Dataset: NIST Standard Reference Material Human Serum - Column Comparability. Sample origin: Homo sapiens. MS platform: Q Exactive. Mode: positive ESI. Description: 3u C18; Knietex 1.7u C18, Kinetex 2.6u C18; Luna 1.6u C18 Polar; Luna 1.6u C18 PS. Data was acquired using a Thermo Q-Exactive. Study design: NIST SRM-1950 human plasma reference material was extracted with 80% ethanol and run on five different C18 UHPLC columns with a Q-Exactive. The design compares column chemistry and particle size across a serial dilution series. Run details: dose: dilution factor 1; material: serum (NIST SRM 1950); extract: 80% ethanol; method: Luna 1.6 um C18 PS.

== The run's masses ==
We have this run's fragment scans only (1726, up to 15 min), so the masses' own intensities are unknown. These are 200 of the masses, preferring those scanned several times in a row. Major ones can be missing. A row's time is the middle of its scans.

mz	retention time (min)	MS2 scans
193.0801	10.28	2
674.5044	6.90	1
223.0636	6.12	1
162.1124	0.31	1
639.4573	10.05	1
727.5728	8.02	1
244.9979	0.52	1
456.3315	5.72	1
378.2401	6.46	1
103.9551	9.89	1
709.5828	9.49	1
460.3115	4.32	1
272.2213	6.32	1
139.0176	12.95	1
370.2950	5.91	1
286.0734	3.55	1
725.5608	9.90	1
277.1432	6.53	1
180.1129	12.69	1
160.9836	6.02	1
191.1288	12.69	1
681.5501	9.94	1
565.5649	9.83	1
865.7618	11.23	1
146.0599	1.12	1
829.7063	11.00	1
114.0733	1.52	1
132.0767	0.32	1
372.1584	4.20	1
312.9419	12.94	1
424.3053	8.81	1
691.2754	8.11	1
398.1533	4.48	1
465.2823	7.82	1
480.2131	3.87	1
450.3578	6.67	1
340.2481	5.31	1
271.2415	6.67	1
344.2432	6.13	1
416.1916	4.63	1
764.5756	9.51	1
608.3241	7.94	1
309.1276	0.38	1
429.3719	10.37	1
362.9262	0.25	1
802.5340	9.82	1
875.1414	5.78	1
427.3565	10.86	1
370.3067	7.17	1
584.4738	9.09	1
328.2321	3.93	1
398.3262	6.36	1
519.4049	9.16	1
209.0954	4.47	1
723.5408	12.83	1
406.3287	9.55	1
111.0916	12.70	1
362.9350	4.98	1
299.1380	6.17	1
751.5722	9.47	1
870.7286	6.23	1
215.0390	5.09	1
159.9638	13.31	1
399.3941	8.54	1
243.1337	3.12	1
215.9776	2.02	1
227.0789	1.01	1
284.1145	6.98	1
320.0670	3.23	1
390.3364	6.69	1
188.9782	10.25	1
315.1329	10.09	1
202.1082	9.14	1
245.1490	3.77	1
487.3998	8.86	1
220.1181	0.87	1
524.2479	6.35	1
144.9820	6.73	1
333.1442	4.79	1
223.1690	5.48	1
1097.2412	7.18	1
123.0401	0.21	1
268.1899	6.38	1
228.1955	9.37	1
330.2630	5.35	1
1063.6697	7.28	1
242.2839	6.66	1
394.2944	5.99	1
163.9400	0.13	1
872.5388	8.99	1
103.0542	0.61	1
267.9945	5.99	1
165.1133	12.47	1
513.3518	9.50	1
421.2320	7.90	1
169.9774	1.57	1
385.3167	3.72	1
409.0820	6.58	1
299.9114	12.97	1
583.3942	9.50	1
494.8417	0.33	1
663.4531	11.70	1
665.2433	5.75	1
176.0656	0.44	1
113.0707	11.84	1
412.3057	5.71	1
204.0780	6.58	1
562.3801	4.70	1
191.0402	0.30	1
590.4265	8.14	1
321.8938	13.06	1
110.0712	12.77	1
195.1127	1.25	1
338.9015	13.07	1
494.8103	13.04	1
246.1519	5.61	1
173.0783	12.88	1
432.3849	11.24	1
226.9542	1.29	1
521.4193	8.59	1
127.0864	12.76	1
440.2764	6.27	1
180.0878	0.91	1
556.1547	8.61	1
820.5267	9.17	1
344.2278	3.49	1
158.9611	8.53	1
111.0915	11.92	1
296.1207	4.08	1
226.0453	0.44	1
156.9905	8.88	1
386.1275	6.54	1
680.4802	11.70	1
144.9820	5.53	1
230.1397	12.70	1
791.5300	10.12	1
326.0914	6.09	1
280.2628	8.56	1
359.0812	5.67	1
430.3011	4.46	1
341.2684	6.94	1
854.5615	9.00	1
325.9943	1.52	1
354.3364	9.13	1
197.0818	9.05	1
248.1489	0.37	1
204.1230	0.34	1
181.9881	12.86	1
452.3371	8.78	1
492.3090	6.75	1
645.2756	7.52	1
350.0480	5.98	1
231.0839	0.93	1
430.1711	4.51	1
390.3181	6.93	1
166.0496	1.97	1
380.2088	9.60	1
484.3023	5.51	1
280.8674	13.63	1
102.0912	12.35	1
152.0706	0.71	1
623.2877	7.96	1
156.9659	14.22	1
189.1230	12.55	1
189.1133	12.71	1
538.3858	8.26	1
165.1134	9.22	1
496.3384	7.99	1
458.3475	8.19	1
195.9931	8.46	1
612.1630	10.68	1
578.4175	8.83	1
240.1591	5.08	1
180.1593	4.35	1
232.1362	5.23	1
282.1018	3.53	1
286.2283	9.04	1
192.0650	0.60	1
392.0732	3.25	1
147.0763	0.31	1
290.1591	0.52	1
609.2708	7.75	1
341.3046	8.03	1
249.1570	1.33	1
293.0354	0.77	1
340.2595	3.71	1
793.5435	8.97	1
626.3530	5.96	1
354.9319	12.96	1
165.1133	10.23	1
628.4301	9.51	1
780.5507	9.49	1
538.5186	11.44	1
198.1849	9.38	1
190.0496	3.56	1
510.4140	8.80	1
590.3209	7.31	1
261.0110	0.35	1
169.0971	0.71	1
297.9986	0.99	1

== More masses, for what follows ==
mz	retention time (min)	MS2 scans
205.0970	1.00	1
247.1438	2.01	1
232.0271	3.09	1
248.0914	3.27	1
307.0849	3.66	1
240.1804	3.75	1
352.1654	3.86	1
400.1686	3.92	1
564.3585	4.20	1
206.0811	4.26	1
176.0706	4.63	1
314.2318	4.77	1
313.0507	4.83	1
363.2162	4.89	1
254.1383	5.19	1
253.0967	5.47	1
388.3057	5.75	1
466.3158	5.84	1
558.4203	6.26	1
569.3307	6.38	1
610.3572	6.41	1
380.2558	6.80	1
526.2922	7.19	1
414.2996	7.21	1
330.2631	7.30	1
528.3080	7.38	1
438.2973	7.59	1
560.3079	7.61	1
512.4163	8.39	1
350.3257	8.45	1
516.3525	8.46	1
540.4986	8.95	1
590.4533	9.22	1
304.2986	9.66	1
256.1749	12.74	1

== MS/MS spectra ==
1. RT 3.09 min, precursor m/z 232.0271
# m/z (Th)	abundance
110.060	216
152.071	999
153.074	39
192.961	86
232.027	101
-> Mass differences fit SO3 to 152.071. [M+H]+ of C8H9NO5S; best candidate, uncertain: Paracetamol sulfate, CC(=O)Nc1ccc(OS(=O)(=O)O)cc1. This ion alone may not settle the call.

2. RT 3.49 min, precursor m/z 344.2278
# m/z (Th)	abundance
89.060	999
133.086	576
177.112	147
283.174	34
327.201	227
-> Mass differences fit NH3 to 327.201. [M+NH4]+ of C14H30O8; best candidate, uncertain: heptaethylene glycol, OCCOCCOCCOCCOCCOCCOCCO. Class: Organooxygen compounds.
Chance of each structure for C14H30O8 [M+NH4]+: heptaethylene glycol, OCCOCCOCCOCCOCCOCCOCCO, p=0.68; something else, p=0.32

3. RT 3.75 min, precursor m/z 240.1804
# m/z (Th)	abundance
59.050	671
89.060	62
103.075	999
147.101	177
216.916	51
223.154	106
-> Peaks explained: 103.075 C5H11O2+, 59.050 C3H7O+. Best structure, with high confidence: Tetraglyme, COCCOCCOCCOCCOC (C10H22O5, [M+NH4]+). Class: Organooxygen compounds.
Chance of each structure for C10H22O5 [M+NH4]+: Tetraglyme, COCCOCCOCCOCCOC, p=0.98; something else, p=0.02

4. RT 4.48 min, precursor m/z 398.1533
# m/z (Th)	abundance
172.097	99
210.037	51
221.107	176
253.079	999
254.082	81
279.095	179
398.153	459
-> Likely O=C(O)COCCN1CCN(C2=Nc3ccccc3Sc3ccccc32)CC1 (C21H23N3O3S, [M+H]+). Class: Benzothiazepines.
Chance of each structure for C21H23N3O3S [M+H]+: O=C(O)COCCN1CCN(C2=Nc3ccccc3Sc3ccccc32)CC1, p=0.75; something else, p=0.25

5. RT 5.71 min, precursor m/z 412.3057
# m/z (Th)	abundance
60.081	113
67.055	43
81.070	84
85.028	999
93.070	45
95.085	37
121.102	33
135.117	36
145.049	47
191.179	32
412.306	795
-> Level 3: CAR 16:2;O | C23H41NO5 | [M+H]+.

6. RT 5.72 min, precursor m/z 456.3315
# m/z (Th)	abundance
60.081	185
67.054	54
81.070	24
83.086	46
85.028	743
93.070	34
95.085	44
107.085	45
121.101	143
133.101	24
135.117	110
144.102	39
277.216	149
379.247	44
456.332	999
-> Fragments: 277.216 C18H29O2+, 85.028 C4H5O2+, 60.081 C3H10N+. Fragments are those of a acylcarnitine. Mass fits CAR 18:2;O2, C25H45NO6, as [M+H]+.

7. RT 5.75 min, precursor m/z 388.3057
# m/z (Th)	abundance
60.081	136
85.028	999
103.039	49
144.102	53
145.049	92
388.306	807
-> Assigned ions: 85.028 C4H5O2+, 60.081 C3H10N+. Lipid: CAR 14:0;O (C21H41NO5, [M+H]+).

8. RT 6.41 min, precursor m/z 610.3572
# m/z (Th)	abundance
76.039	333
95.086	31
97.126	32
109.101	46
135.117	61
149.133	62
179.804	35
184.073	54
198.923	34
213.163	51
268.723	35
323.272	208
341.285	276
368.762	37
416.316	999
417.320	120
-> Assigned product ions: 416.316 C26H42NO3+, 341.285 C24H37O+, 76.039 C2H6NO2+. Tentatively CC(CCC(=O)NCC(=O)O)C1CCC2C3CCC4CC(OC5OC(C(=O)O)C(O)C(O)C5O)CCC4(C)C3CCC12C or a related isomer (C32H51NO10, [M+H]+).

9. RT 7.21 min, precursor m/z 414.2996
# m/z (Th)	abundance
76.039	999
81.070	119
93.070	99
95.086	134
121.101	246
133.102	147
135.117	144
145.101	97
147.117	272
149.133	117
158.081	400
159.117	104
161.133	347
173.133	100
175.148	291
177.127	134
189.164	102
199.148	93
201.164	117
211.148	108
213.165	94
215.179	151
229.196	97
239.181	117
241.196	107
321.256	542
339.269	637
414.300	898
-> The precursor loses C2H5NO2 (glycine) to 339.269. Neutral formula C26H43NO5 ([M+H-2H2O]+); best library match Glycoursodeoxycholic acid, SMILES C12CCC3(C)C(C(C)CCC(=O)NCC(=O)O)CCC3C1C(O)CC1CC(O)CCC12C.

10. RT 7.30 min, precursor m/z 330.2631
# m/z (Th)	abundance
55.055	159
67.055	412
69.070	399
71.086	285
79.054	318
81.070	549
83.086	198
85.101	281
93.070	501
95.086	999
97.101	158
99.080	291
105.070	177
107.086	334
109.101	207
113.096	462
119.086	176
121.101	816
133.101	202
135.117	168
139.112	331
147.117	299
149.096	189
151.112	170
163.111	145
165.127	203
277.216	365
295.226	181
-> Mass differences fit H2O + NH3 to 295.226. Peaks explained: 121.101 C9H13+, 95.086 C7H11+. Tentatively CCCCCC1OC1CC1OC1CCCCCCCC(=O)O or a related isomer (C18H32O4, [M+NH4]+).
Chance of each structure for C18H32O4 [M+NH4]+: CCCCCC1OC1CC1OC1CCCCCCCC(=O)O, p=0.41; something else, p=0.59

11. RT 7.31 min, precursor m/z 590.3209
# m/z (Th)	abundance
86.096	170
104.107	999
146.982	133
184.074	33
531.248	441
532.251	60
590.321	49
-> Mass differences fit C3H9N to 531.248. A weak lead: LPC 22:6, C30H50NO7P, [M+Na]+.

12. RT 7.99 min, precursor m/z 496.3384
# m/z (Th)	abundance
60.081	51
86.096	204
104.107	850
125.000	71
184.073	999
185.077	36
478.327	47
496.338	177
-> Lipid: LPC 16:0 (C24H50NO7P, [M+H]+).

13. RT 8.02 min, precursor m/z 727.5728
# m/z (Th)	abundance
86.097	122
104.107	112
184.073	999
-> Assigned ions: 184.073 C5H15NO4P+, 104.107 C5H14NO+, 86.097 C5H12N+. Level 3: SM 36:3;O2 | C41H79N2O6P | [M+H]+.

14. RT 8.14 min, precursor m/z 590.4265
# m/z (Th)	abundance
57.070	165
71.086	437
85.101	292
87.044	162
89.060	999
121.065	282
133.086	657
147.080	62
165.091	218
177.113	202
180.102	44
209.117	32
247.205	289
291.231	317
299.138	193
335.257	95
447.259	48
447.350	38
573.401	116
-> Mass differences fit NH3 to 573.401. Fragments: 291.231 C19H31O2+, 71.086 C5H11+. Tentatively CCCCCCCCCc1ccc(OCCOCCOCCOCCOCCOCCOCCOCCO)cc1 or a related isomer (C31H56O9, [M+NH4]+). Class: Phenol ethers.
Chance of each structure for C31H56O9 [M+NH4]+: CCCCCCCCCc1ccc(OCCOCCOCCOCCOCCOCCOCCOCCO)cc1, p=0.42; CCCCCCC(C)(C)c1ccc(OCCOCCOCCOCCOCCOCCOCCOCCO)cc1, p=0.07; CCC(C)CCC(CC)c1ccc(OCCOCCOCCOCCOCCOCCOCCOCCO)cc1, p=0.03; something else, p=0.48

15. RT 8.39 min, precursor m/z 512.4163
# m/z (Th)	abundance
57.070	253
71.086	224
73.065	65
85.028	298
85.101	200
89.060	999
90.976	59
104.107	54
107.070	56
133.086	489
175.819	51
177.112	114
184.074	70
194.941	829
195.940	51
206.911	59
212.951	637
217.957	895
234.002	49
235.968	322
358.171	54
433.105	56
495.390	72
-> Peaks explained: 133.086 C6H13O3+, 89.060 C4H9O2+, 85.028 C4H5O2+. Tentatively Dodecylheptaglycol, CCCCCCCCCCCCOCCOCCOCCOCCOCCOCCOCCO or a related isomer (C26H54O8, [M+NH4]+). Some main peaks are unassigned, so the spectrum may be mixed.

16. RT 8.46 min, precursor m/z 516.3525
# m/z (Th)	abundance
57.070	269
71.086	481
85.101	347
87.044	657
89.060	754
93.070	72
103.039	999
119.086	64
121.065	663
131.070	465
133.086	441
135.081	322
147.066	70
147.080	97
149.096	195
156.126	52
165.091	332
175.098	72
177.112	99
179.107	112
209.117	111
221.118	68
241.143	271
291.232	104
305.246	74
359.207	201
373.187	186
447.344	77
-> Tentatively CCCCCCCCCc1ccc(OCCOCCOCCOCCOCCOCC(=O)O)cc1 or a related isomer (C27H46O8, [M+NH4]+).
Chance of each structure for C27H46O8 [M+NH4]+: CCCCCCCCCc1ccc(OCCOCCOCCOCCOCCOCC(=O)O)cc1, p=0.42; CCC(C)CCC(CC)c1ccc(OCCOCCOCCOCCOCCOCC(=O)O)cc1, p=0.08; something else, p=0.50

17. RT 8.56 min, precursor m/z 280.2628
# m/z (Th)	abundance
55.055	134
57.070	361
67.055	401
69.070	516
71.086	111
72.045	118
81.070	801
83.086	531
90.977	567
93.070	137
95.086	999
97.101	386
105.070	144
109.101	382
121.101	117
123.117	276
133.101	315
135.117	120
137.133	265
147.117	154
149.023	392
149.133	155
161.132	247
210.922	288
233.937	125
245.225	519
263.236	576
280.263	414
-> Mass differences fit NH3 to 263.236, H2O + NH3 to 245.225. Assigned product ions: 263.236 C18H31O+, 95.086 C7H11+, 83.086 C6H11+, 81.070 C6H9+. A weak lead: FA 18:2 amide, C18H33NO, [M+H]+.

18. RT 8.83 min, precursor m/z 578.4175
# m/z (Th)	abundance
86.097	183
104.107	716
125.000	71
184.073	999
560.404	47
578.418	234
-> [M+H]+ of LPC 22:1, C30H60NO7P (rule-based lipid annotation). The chain is known only by its carbons and double bonds.

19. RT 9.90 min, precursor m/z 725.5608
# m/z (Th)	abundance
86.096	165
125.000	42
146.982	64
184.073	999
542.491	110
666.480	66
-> Assigned product ions: 184.073 C5H15NO4P+, 125.000 C2H6O4P+, 86.096 C5H12N+. Probably SM 36:4;O2, C41H77N2O6P, as [M+H]+.

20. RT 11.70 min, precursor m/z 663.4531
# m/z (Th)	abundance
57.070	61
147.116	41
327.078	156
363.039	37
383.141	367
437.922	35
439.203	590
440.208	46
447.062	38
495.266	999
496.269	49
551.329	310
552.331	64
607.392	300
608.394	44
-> Assigned ions: 495.266 C30H40O4P+, 439.203 C26H32O4P+. Level 2: Tris(2,4-di-tert-butylphenyl)phosphate | C42H63O4P | [M+H]+ | CC(C)(C)c1ccc(OP(=O)(Oc2ccc(C(C)(C)C)cc2C(C)(C)C)Oc2ccc(C(C)(C)C)cc2C(C)(C)C)c(C(C)(C)C)c1

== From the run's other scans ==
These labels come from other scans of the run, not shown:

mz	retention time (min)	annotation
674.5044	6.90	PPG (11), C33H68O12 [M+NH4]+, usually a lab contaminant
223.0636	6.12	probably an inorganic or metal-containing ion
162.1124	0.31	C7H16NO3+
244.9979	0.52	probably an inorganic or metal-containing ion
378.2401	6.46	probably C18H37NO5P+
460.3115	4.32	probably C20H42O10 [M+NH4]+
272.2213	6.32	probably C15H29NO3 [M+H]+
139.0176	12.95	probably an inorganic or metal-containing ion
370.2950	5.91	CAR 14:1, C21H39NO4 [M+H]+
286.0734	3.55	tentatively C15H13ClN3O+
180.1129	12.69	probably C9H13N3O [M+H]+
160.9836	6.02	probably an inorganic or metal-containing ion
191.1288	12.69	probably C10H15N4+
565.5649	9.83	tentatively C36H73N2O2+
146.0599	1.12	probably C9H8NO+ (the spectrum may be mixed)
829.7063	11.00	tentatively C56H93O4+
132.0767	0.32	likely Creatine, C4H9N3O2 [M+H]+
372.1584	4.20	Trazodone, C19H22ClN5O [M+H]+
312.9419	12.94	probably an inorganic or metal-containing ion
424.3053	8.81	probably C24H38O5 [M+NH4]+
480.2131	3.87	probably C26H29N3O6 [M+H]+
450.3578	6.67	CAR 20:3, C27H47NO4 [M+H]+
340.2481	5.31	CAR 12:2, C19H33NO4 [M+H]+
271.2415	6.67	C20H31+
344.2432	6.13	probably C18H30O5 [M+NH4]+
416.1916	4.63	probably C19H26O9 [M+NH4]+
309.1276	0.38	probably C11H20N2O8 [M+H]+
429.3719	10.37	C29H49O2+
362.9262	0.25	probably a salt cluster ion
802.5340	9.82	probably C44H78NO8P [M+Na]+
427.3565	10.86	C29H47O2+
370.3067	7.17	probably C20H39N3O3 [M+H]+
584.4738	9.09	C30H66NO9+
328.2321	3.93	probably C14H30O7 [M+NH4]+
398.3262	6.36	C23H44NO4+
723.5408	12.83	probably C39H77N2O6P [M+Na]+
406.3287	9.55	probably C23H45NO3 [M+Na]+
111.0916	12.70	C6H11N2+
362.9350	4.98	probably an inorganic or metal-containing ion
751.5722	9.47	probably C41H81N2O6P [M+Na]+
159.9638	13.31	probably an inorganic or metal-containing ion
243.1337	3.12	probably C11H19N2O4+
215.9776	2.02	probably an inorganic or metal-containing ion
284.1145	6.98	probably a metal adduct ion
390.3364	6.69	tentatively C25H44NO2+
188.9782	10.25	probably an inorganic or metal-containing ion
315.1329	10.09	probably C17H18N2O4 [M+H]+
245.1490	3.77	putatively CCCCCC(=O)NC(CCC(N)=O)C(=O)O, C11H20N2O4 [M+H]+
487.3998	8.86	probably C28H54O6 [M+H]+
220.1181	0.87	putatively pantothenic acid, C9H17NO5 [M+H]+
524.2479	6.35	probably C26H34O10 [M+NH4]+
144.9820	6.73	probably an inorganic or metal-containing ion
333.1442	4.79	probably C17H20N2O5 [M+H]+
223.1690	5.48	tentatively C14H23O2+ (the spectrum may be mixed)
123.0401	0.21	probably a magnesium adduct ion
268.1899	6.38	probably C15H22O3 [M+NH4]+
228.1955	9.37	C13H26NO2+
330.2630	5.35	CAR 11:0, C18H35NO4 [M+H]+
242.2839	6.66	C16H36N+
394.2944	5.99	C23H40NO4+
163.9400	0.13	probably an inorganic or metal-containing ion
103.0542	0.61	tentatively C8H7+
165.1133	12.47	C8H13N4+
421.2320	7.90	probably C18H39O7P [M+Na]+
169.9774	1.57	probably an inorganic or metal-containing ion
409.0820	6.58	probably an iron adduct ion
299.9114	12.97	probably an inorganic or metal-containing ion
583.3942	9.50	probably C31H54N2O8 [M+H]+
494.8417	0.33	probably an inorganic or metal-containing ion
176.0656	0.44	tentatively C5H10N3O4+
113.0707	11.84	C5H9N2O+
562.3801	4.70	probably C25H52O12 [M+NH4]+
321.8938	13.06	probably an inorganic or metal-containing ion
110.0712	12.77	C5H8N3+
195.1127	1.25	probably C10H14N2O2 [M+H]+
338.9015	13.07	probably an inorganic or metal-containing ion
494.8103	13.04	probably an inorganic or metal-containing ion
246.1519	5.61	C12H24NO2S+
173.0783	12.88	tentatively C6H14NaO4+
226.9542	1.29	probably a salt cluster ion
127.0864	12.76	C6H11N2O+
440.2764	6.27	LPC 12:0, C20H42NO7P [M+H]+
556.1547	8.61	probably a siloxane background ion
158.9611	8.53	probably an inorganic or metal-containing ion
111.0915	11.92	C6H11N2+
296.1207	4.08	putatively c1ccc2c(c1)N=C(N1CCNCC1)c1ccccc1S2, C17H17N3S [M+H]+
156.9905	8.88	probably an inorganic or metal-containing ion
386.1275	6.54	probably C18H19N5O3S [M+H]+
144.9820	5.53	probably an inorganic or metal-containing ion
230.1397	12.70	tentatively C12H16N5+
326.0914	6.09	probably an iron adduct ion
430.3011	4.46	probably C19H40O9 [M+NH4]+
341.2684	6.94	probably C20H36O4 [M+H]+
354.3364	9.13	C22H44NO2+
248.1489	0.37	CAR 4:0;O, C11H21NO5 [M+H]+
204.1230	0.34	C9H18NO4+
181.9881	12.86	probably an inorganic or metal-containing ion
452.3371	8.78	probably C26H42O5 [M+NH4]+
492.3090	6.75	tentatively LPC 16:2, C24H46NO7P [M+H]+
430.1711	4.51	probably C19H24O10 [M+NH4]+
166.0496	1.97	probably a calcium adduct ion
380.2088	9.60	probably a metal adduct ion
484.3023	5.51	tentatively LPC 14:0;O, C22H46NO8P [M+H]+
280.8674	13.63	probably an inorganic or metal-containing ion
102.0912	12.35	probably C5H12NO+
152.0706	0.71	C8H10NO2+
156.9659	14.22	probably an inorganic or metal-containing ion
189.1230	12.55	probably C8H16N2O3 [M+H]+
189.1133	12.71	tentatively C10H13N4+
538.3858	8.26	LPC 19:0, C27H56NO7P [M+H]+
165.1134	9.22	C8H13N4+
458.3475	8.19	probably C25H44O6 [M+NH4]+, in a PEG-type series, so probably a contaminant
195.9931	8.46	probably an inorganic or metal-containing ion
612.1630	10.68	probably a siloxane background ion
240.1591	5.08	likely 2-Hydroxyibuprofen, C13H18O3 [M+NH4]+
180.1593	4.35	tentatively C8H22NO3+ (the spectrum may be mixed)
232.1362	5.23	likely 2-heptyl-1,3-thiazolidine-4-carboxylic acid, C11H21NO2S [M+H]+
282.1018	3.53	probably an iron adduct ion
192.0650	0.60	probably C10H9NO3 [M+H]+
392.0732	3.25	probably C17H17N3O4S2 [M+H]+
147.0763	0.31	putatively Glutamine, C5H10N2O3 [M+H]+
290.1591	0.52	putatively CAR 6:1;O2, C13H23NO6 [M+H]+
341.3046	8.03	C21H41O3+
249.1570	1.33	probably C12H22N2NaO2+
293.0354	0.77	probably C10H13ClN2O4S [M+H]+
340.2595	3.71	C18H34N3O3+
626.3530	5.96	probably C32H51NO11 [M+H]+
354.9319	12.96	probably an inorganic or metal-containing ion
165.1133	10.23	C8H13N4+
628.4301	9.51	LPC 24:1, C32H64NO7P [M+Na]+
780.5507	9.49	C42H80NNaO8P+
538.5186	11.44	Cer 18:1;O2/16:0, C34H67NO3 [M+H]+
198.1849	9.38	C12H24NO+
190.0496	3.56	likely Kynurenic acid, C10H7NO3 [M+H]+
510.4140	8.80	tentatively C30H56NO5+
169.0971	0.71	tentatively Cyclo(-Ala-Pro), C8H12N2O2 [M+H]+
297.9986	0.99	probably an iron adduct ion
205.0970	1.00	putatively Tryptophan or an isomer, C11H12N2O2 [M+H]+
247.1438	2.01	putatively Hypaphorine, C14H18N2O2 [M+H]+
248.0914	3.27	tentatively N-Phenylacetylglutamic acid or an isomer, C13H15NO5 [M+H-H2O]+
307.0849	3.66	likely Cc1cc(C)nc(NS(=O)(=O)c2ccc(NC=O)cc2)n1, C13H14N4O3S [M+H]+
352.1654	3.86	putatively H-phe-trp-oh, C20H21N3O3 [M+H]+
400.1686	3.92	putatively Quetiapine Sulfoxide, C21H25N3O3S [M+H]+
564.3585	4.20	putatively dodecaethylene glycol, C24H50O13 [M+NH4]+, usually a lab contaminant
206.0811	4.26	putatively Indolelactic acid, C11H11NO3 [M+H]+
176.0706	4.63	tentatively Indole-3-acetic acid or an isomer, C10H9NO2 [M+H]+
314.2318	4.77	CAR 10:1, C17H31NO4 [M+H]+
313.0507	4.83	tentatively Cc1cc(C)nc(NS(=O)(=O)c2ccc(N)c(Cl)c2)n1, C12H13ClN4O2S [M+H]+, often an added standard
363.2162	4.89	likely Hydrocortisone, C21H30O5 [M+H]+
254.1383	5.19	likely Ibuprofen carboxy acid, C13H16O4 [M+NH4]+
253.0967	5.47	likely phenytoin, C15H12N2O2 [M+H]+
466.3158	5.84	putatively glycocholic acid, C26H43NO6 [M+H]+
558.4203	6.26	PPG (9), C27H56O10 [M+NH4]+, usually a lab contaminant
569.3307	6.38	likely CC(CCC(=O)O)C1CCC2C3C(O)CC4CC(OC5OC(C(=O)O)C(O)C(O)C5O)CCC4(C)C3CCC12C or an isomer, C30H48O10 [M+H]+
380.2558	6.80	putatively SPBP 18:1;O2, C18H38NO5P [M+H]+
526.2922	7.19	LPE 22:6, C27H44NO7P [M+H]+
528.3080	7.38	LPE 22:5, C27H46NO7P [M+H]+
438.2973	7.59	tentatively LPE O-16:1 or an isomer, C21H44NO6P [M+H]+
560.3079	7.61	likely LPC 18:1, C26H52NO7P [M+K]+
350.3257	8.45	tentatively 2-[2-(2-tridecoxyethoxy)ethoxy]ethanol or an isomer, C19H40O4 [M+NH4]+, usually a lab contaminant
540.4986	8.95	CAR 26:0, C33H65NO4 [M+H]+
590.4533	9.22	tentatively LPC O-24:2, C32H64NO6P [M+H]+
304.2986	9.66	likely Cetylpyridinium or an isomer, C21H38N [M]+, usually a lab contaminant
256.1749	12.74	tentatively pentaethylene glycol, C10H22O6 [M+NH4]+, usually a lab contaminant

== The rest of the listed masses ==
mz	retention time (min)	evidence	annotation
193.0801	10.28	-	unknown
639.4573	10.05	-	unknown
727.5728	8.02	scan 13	SM 36:3;O2, C41H79N2O6P [M+H]+
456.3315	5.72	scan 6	CAR 18:2;O2, C25H45NO6 [M+H]+
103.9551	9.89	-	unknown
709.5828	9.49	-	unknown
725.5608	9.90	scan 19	likely SM 36:4;O2, C41H77N2O6P [M+H]+
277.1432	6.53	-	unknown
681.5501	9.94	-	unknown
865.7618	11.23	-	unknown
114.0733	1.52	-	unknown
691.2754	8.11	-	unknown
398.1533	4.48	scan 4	likely O=C(O)COCCN1CCN(C2=Nc3ccccc3Sc3ccccc32)CC1, C21H23N3O3S [M+H]+
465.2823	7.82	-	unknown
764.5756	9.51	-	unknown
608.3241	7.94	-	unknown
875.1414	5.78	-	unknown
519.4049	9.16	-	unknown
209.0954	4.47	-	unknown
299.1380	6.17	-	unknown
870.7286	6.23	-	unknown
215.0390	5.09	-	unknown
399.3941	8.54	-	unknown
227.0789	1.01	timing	probably [M+Na]+ of the molecule that gives 205.0970 (putatively Tryptophan or an isomer)
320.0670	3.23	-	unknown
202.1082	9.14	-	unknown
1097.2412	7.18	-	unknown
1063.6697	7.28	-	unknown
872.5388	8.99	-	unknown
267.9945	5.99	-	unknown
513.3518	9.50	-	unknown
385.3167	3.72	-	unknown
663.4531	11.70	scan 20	putatively Tris(2,4-di-tert-butylphenyl)phosphate, C42H63O4P [M+H]+, usually a lab contaminant
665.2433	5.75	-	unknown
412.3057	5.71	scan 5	CAR 16:2;O, C23H41NO5 [M+H]+
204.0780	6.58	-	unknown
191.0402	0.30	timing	probably [M+2Na-H]+ of the molecule that gives 147.0763 (putatively Glutamine)
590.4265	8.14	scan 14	tentatively CCCCCCCCCc1ccc(OCCOCCOCCOCCOCCOCCOCCOCCO)cc1 or an isomer, C31H56O9 [M+NH4]+, usually a lab contaminant
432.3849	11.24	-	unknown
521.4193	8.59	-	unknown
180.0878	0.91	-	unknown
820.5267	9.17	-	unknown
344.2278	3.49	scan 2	tentatively heptaethylene glycol, C14H30O8 [M+NH4]+, usually a lab contaminant
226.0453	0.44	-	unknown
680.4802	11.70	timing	probably [M+NH4]+ of the molecule that gives 663.4531 (putatively Tris(2,4-di-tert-butylphenyl)phosphate), usually a lab contaminant
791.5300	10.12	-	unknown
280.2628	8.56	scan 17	tentatively FA 18:2 amide, C18H33NO [M+H]+
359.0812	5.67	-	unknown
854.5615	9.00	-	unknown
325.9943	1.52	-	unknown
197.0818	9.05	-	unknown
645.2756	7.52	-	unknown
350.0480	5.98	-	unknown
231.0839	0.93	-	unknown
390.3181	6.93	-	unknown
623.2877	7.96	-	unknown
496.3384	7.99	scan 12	LPC 16:0, C24H50NO7P [M+H]+
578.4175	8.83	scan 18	LPC 22:1, C30H60NO7P [M+H]+
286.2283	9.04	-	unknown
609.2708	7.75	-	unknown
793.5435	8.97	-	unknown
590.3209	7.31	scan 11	tentatively LPC 22:6, C30H50NO7P [M+Na]+
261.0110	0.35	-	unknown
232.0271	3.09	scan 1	tentatively Paracetamol sulfate, C8H9NO5S [M+H]+
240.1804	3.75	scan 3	Tetraglyme, C10H22O5 [M+NH4]+, usually a lab contaminant
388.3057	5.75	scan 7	CAR 14:0;O, C21H41NO5 [M+H]+
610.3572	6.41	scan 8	tentatively CC(CCC(=O)NCC(=O)O)C1CCC2C3CCC4CC(OC5OC(C(=O)O)C(O)C(O)C5O)CCC4(C)C3CCC12C or an isomer, C32H51NO10 [M+H]+
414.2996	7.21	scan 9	putatively Glycoursodeoxycholic acid, C26H43NO5 [M+H-2H2O]+
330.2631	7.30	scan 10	tentatively CCCCCC1OC1CC1OC1CCCCCCCC(=O)O or an isomer, C18H32O4 [M+NH4]+
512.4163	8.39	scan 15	tentatively Dodecylheptaglycol or an isomer, C26H54O8 [M+NH4]+ (the spectrum may be mixed), usually a lab contaminant
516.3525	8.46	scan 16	tentatively CCCCCCCCCc1ccc(OCCOCCOCCOCCOCCOCC(=O)O)cc1 or an isomer, C27H46O8 [M+NH4]+, usually a lab contaminant

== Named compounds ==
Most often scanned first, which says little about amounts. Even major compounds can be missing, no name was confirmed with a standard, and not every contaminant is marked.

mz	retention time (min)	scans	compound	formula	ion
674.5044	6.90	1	PPG (11), usually a lab contaminant	C33H68O12	[M+NH4]+
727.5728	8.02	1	SM 36:3;O2	C41H79N2O6P	[M+H]+
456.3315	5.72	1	CAR 18:2;O2	C25H45NO6	[M+H]+
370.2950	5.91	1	CAR 14:1	C21H39NO4	[M+H]+
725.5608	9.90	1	likely SM 36:4;O2	C41H77N2O6P	[M+H]+
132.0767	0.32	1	likely Creatine	C4H9N3O2	[M+H]+
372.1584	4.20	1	Trazodone	C19H22ClN5O	[M+H]+
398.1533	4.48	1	likely O=C(O)COCCN1CCN(C2=Nc3ccccc3Sc3ccccc32)CC1	C21H23N3O3S	[M+H]+
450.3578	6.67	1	CAR 20:3	C27H47NO4	[M+H]+
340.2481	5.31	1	CAR 12:2	C19H33NO4	[M+H]+
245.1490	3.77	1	putatively CCCCCC(=O)NC(CCC(N)=O)C(=O)O	C11H20N2O4	[M+H]+
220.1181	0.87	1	putatively pantothenic acid	C9H17NO5	[M+H]+
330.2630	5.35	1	CAR 11:0	C18H35NO4	[M+H]+
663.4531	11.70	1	putatively Tris(2,4-di-tert-butylphenyl)phosphate, usually a lab contaminant	C42H63O4P	[M+H]+
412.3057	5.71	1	CAR 16:2;O	C23H41NO5	[M+H]+
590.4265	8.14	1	tentatively CCCCCCCCCc1ccc(OCCOCCOCCOCCOCCOCCOCCOCCO)cc1 or an isomer, usually a lab contaminant	C31H56O9	[M+NH4]+
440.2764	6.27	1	LPC 12:0	C20H42NO7P	[M+H]+
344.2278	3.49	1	tentatively heptaethylene glycol, usually a lab contaminant	C14H30O8	[M+NH4]+
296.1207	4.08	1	putatively c1ccc2c(c1)N=C(N1CCNCC1)c1ccccc1S2	C17H17N3S	[M+H]+
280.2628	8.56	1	tentatively FA 18:2 amide	C18H33NO	[M+H]+
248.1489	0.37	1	CAR 4:0;O	C11H21NO5	[M+H]+
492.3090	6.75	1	tentatively LPC 16:2	C24H46NO7P	[M+H]+
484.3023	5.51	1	tentatively LPC 14:0;O	C22H46NO8P	[M+H]+
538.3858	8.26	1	LPC 19:0	C27H56NO7P	[M+H]+
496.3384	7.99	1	LPC 16:0	C24H50NO7P	[M+H]+
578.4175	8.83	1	LPC 22:1	C30H60NO7P	[M+H]+
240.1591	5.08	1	likely 2-Hydroxyibuprofen	C13H18O3	[M+NH4]+
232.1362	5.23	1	likely 2-heptyl-1,3-thiazolidine-4-carboxylic acid	C11H21NO2S	[M+H]+
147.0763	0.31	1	putatively Glutamine	C5H10N2O3	[M+H]+
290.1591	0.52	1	putatively CAR 6:1;O2	C13H23NO6	[M+H]+
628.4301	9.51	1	LPC 24:1	C32H64NO7P	[M+Na]+
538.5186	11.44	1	Cer 18:1;O2/16:0	C34H67NO3	[M+H]+
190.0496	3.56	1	likely Kynurenic acid	C10H7NO3	[M+H]+
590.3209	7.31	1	tentatively LPC 22:6	C30H50NO7P	[M+Na]+
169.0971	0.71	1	tentatively Cyclo(-Ala-Pro)	C8H12N2O2	[M+H]+
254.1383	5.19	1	likely Ibuprofen carboxy acid	C13H16O4	[M+NH4]+
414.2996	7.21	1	putatively Glycoursodeoxycholic acid	C26H43NO5	[M+H-2H2O]+
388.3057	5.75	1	CAR 14:0;O	C21H41NO5	[M+H]+
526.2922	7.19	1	LPE 22:6	C27H44NO7P	[M+H]+
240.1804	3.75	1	Tetraglyme, usually a lab contaminant	C10H22O5	[M+NH4]+
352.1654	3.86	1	putatively H-phe-trp-oh	C20H21N3O3	[M+H]+
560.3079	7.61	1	likely LPC 18:1	C26H52NO7P	[M+K]+
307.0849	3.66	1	likely Cc1cc(C)nc(NS(=O)(=O)c2ccc(NC=O)cc2)n1	C13H14N4O3S	[M+H]+
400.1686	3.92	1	putatively Quetiapine Sulfoxide	C21H25N3O3S	[M+H]+
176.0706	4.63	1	tentatively Indole-3-acetic acid or an isomer	C10H9NO2	[M+H]+
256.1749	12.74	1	tentatively pentaethylene glycol, usually a lab contaminant	C10H22O6	[M+NH4]+
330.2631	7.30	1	tentatively CCCCCC1OC1CC1OC1CCCCCCCC(=O)O or an isomer	C18H32O4	[M+NH4]+
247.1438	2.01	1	putatively Hypaphorine	C14H18N2O2	[M+H]+
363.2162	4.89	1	likely Hydrocortisone	C21H30O5	[M+H]+
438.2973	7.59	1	tentatively LPE O-16:1 or an isomer	C21H44NO6P	[M+H]+
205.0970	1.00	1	putatively Tryptophan or an isomer	C11H12N2O2	[M+H]+
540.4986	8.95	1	CAR 26:0	C33H65NO4	[M+H]+
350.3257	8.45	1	tentatively 2-[2-(2-tridecoxyethoxy)ethoxy]ethanol or an isomer, usually a lab contaminant	C19H40O4	[M+NH4]+
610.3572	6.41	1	tentatively CC(CCC(=O)NCC(=O)O)C1CCC2C3CCC4CC(OC5OC(C(=O)O)C(O)C(O)C5O)CCC4(C)C3CCC12C or an isomer	C32H51NO10	[M+H]+
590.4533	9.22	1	tentatively LPC O-24:2	C32H64NO6P	[M+H]+
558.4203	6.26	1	PPG (9), usually a lab contaminant	C27H56O10	[M+NH4]+
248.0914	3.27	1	tentatively N-Phenylacetylglutamic acid or an isomer	C13H15NO5	[M+H-H2O]+
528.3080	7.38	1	LPE 22:5	C27H46NO7P	[M+H]+
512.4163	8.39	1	tentatively Dodecylheptaglycol or an isomer (the spectrum may be mixed), usually a lab contaminant	C26H54O8	[M+NH4]+
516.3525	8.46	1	tentatively CCCCCCCCCc1ccc(OCCOCCOCCOCCOCCOCC(=O)O)cc1 or an isomer, usually a lab contaminant	C27H46O8	[M+NH4]+
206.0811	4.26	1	putatively Indolelactic acid	C11H11NO3	[M+H]+
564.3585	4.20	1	putatively dodecaethylene glycol, usually a lab contaminant	C24H50O13	[M+NH4]+
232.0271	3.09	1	tentatively Paracetamol sulfate	C8H9NO5S	[M+H]+
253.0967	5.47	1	likely phenytoin	C15H12N2O2	[M+H]+
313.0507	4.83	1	tentatively Cc1cc(C)nc(NS(=O)(=O)c2ccc(N)c(Cl)c2)n1, often an added standard	C12H13ClN4O2S	[M+H]+
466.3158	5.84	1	putatively glycocholic acid	C26H43NO6	[M+H]+
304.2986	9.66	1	likely Cetylpyridinium or an isomer, usually a lab contaminant	C21H38N	[M]+
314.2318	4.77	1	CAR 10:1	C17H31NO4	[M+H]+
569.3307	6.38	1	likely CC(CCC(=O)O)C1CCC2C3C(O)CC4CC(OC5OC(C(=O)O)C(O)C(O)C5O)CCC4(C)C3CCC12C or an isomer	C30H48O10	[M+H]+
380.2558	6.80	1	putatively SPBP 18:1;O2	C18H38NO5P	[M+H]+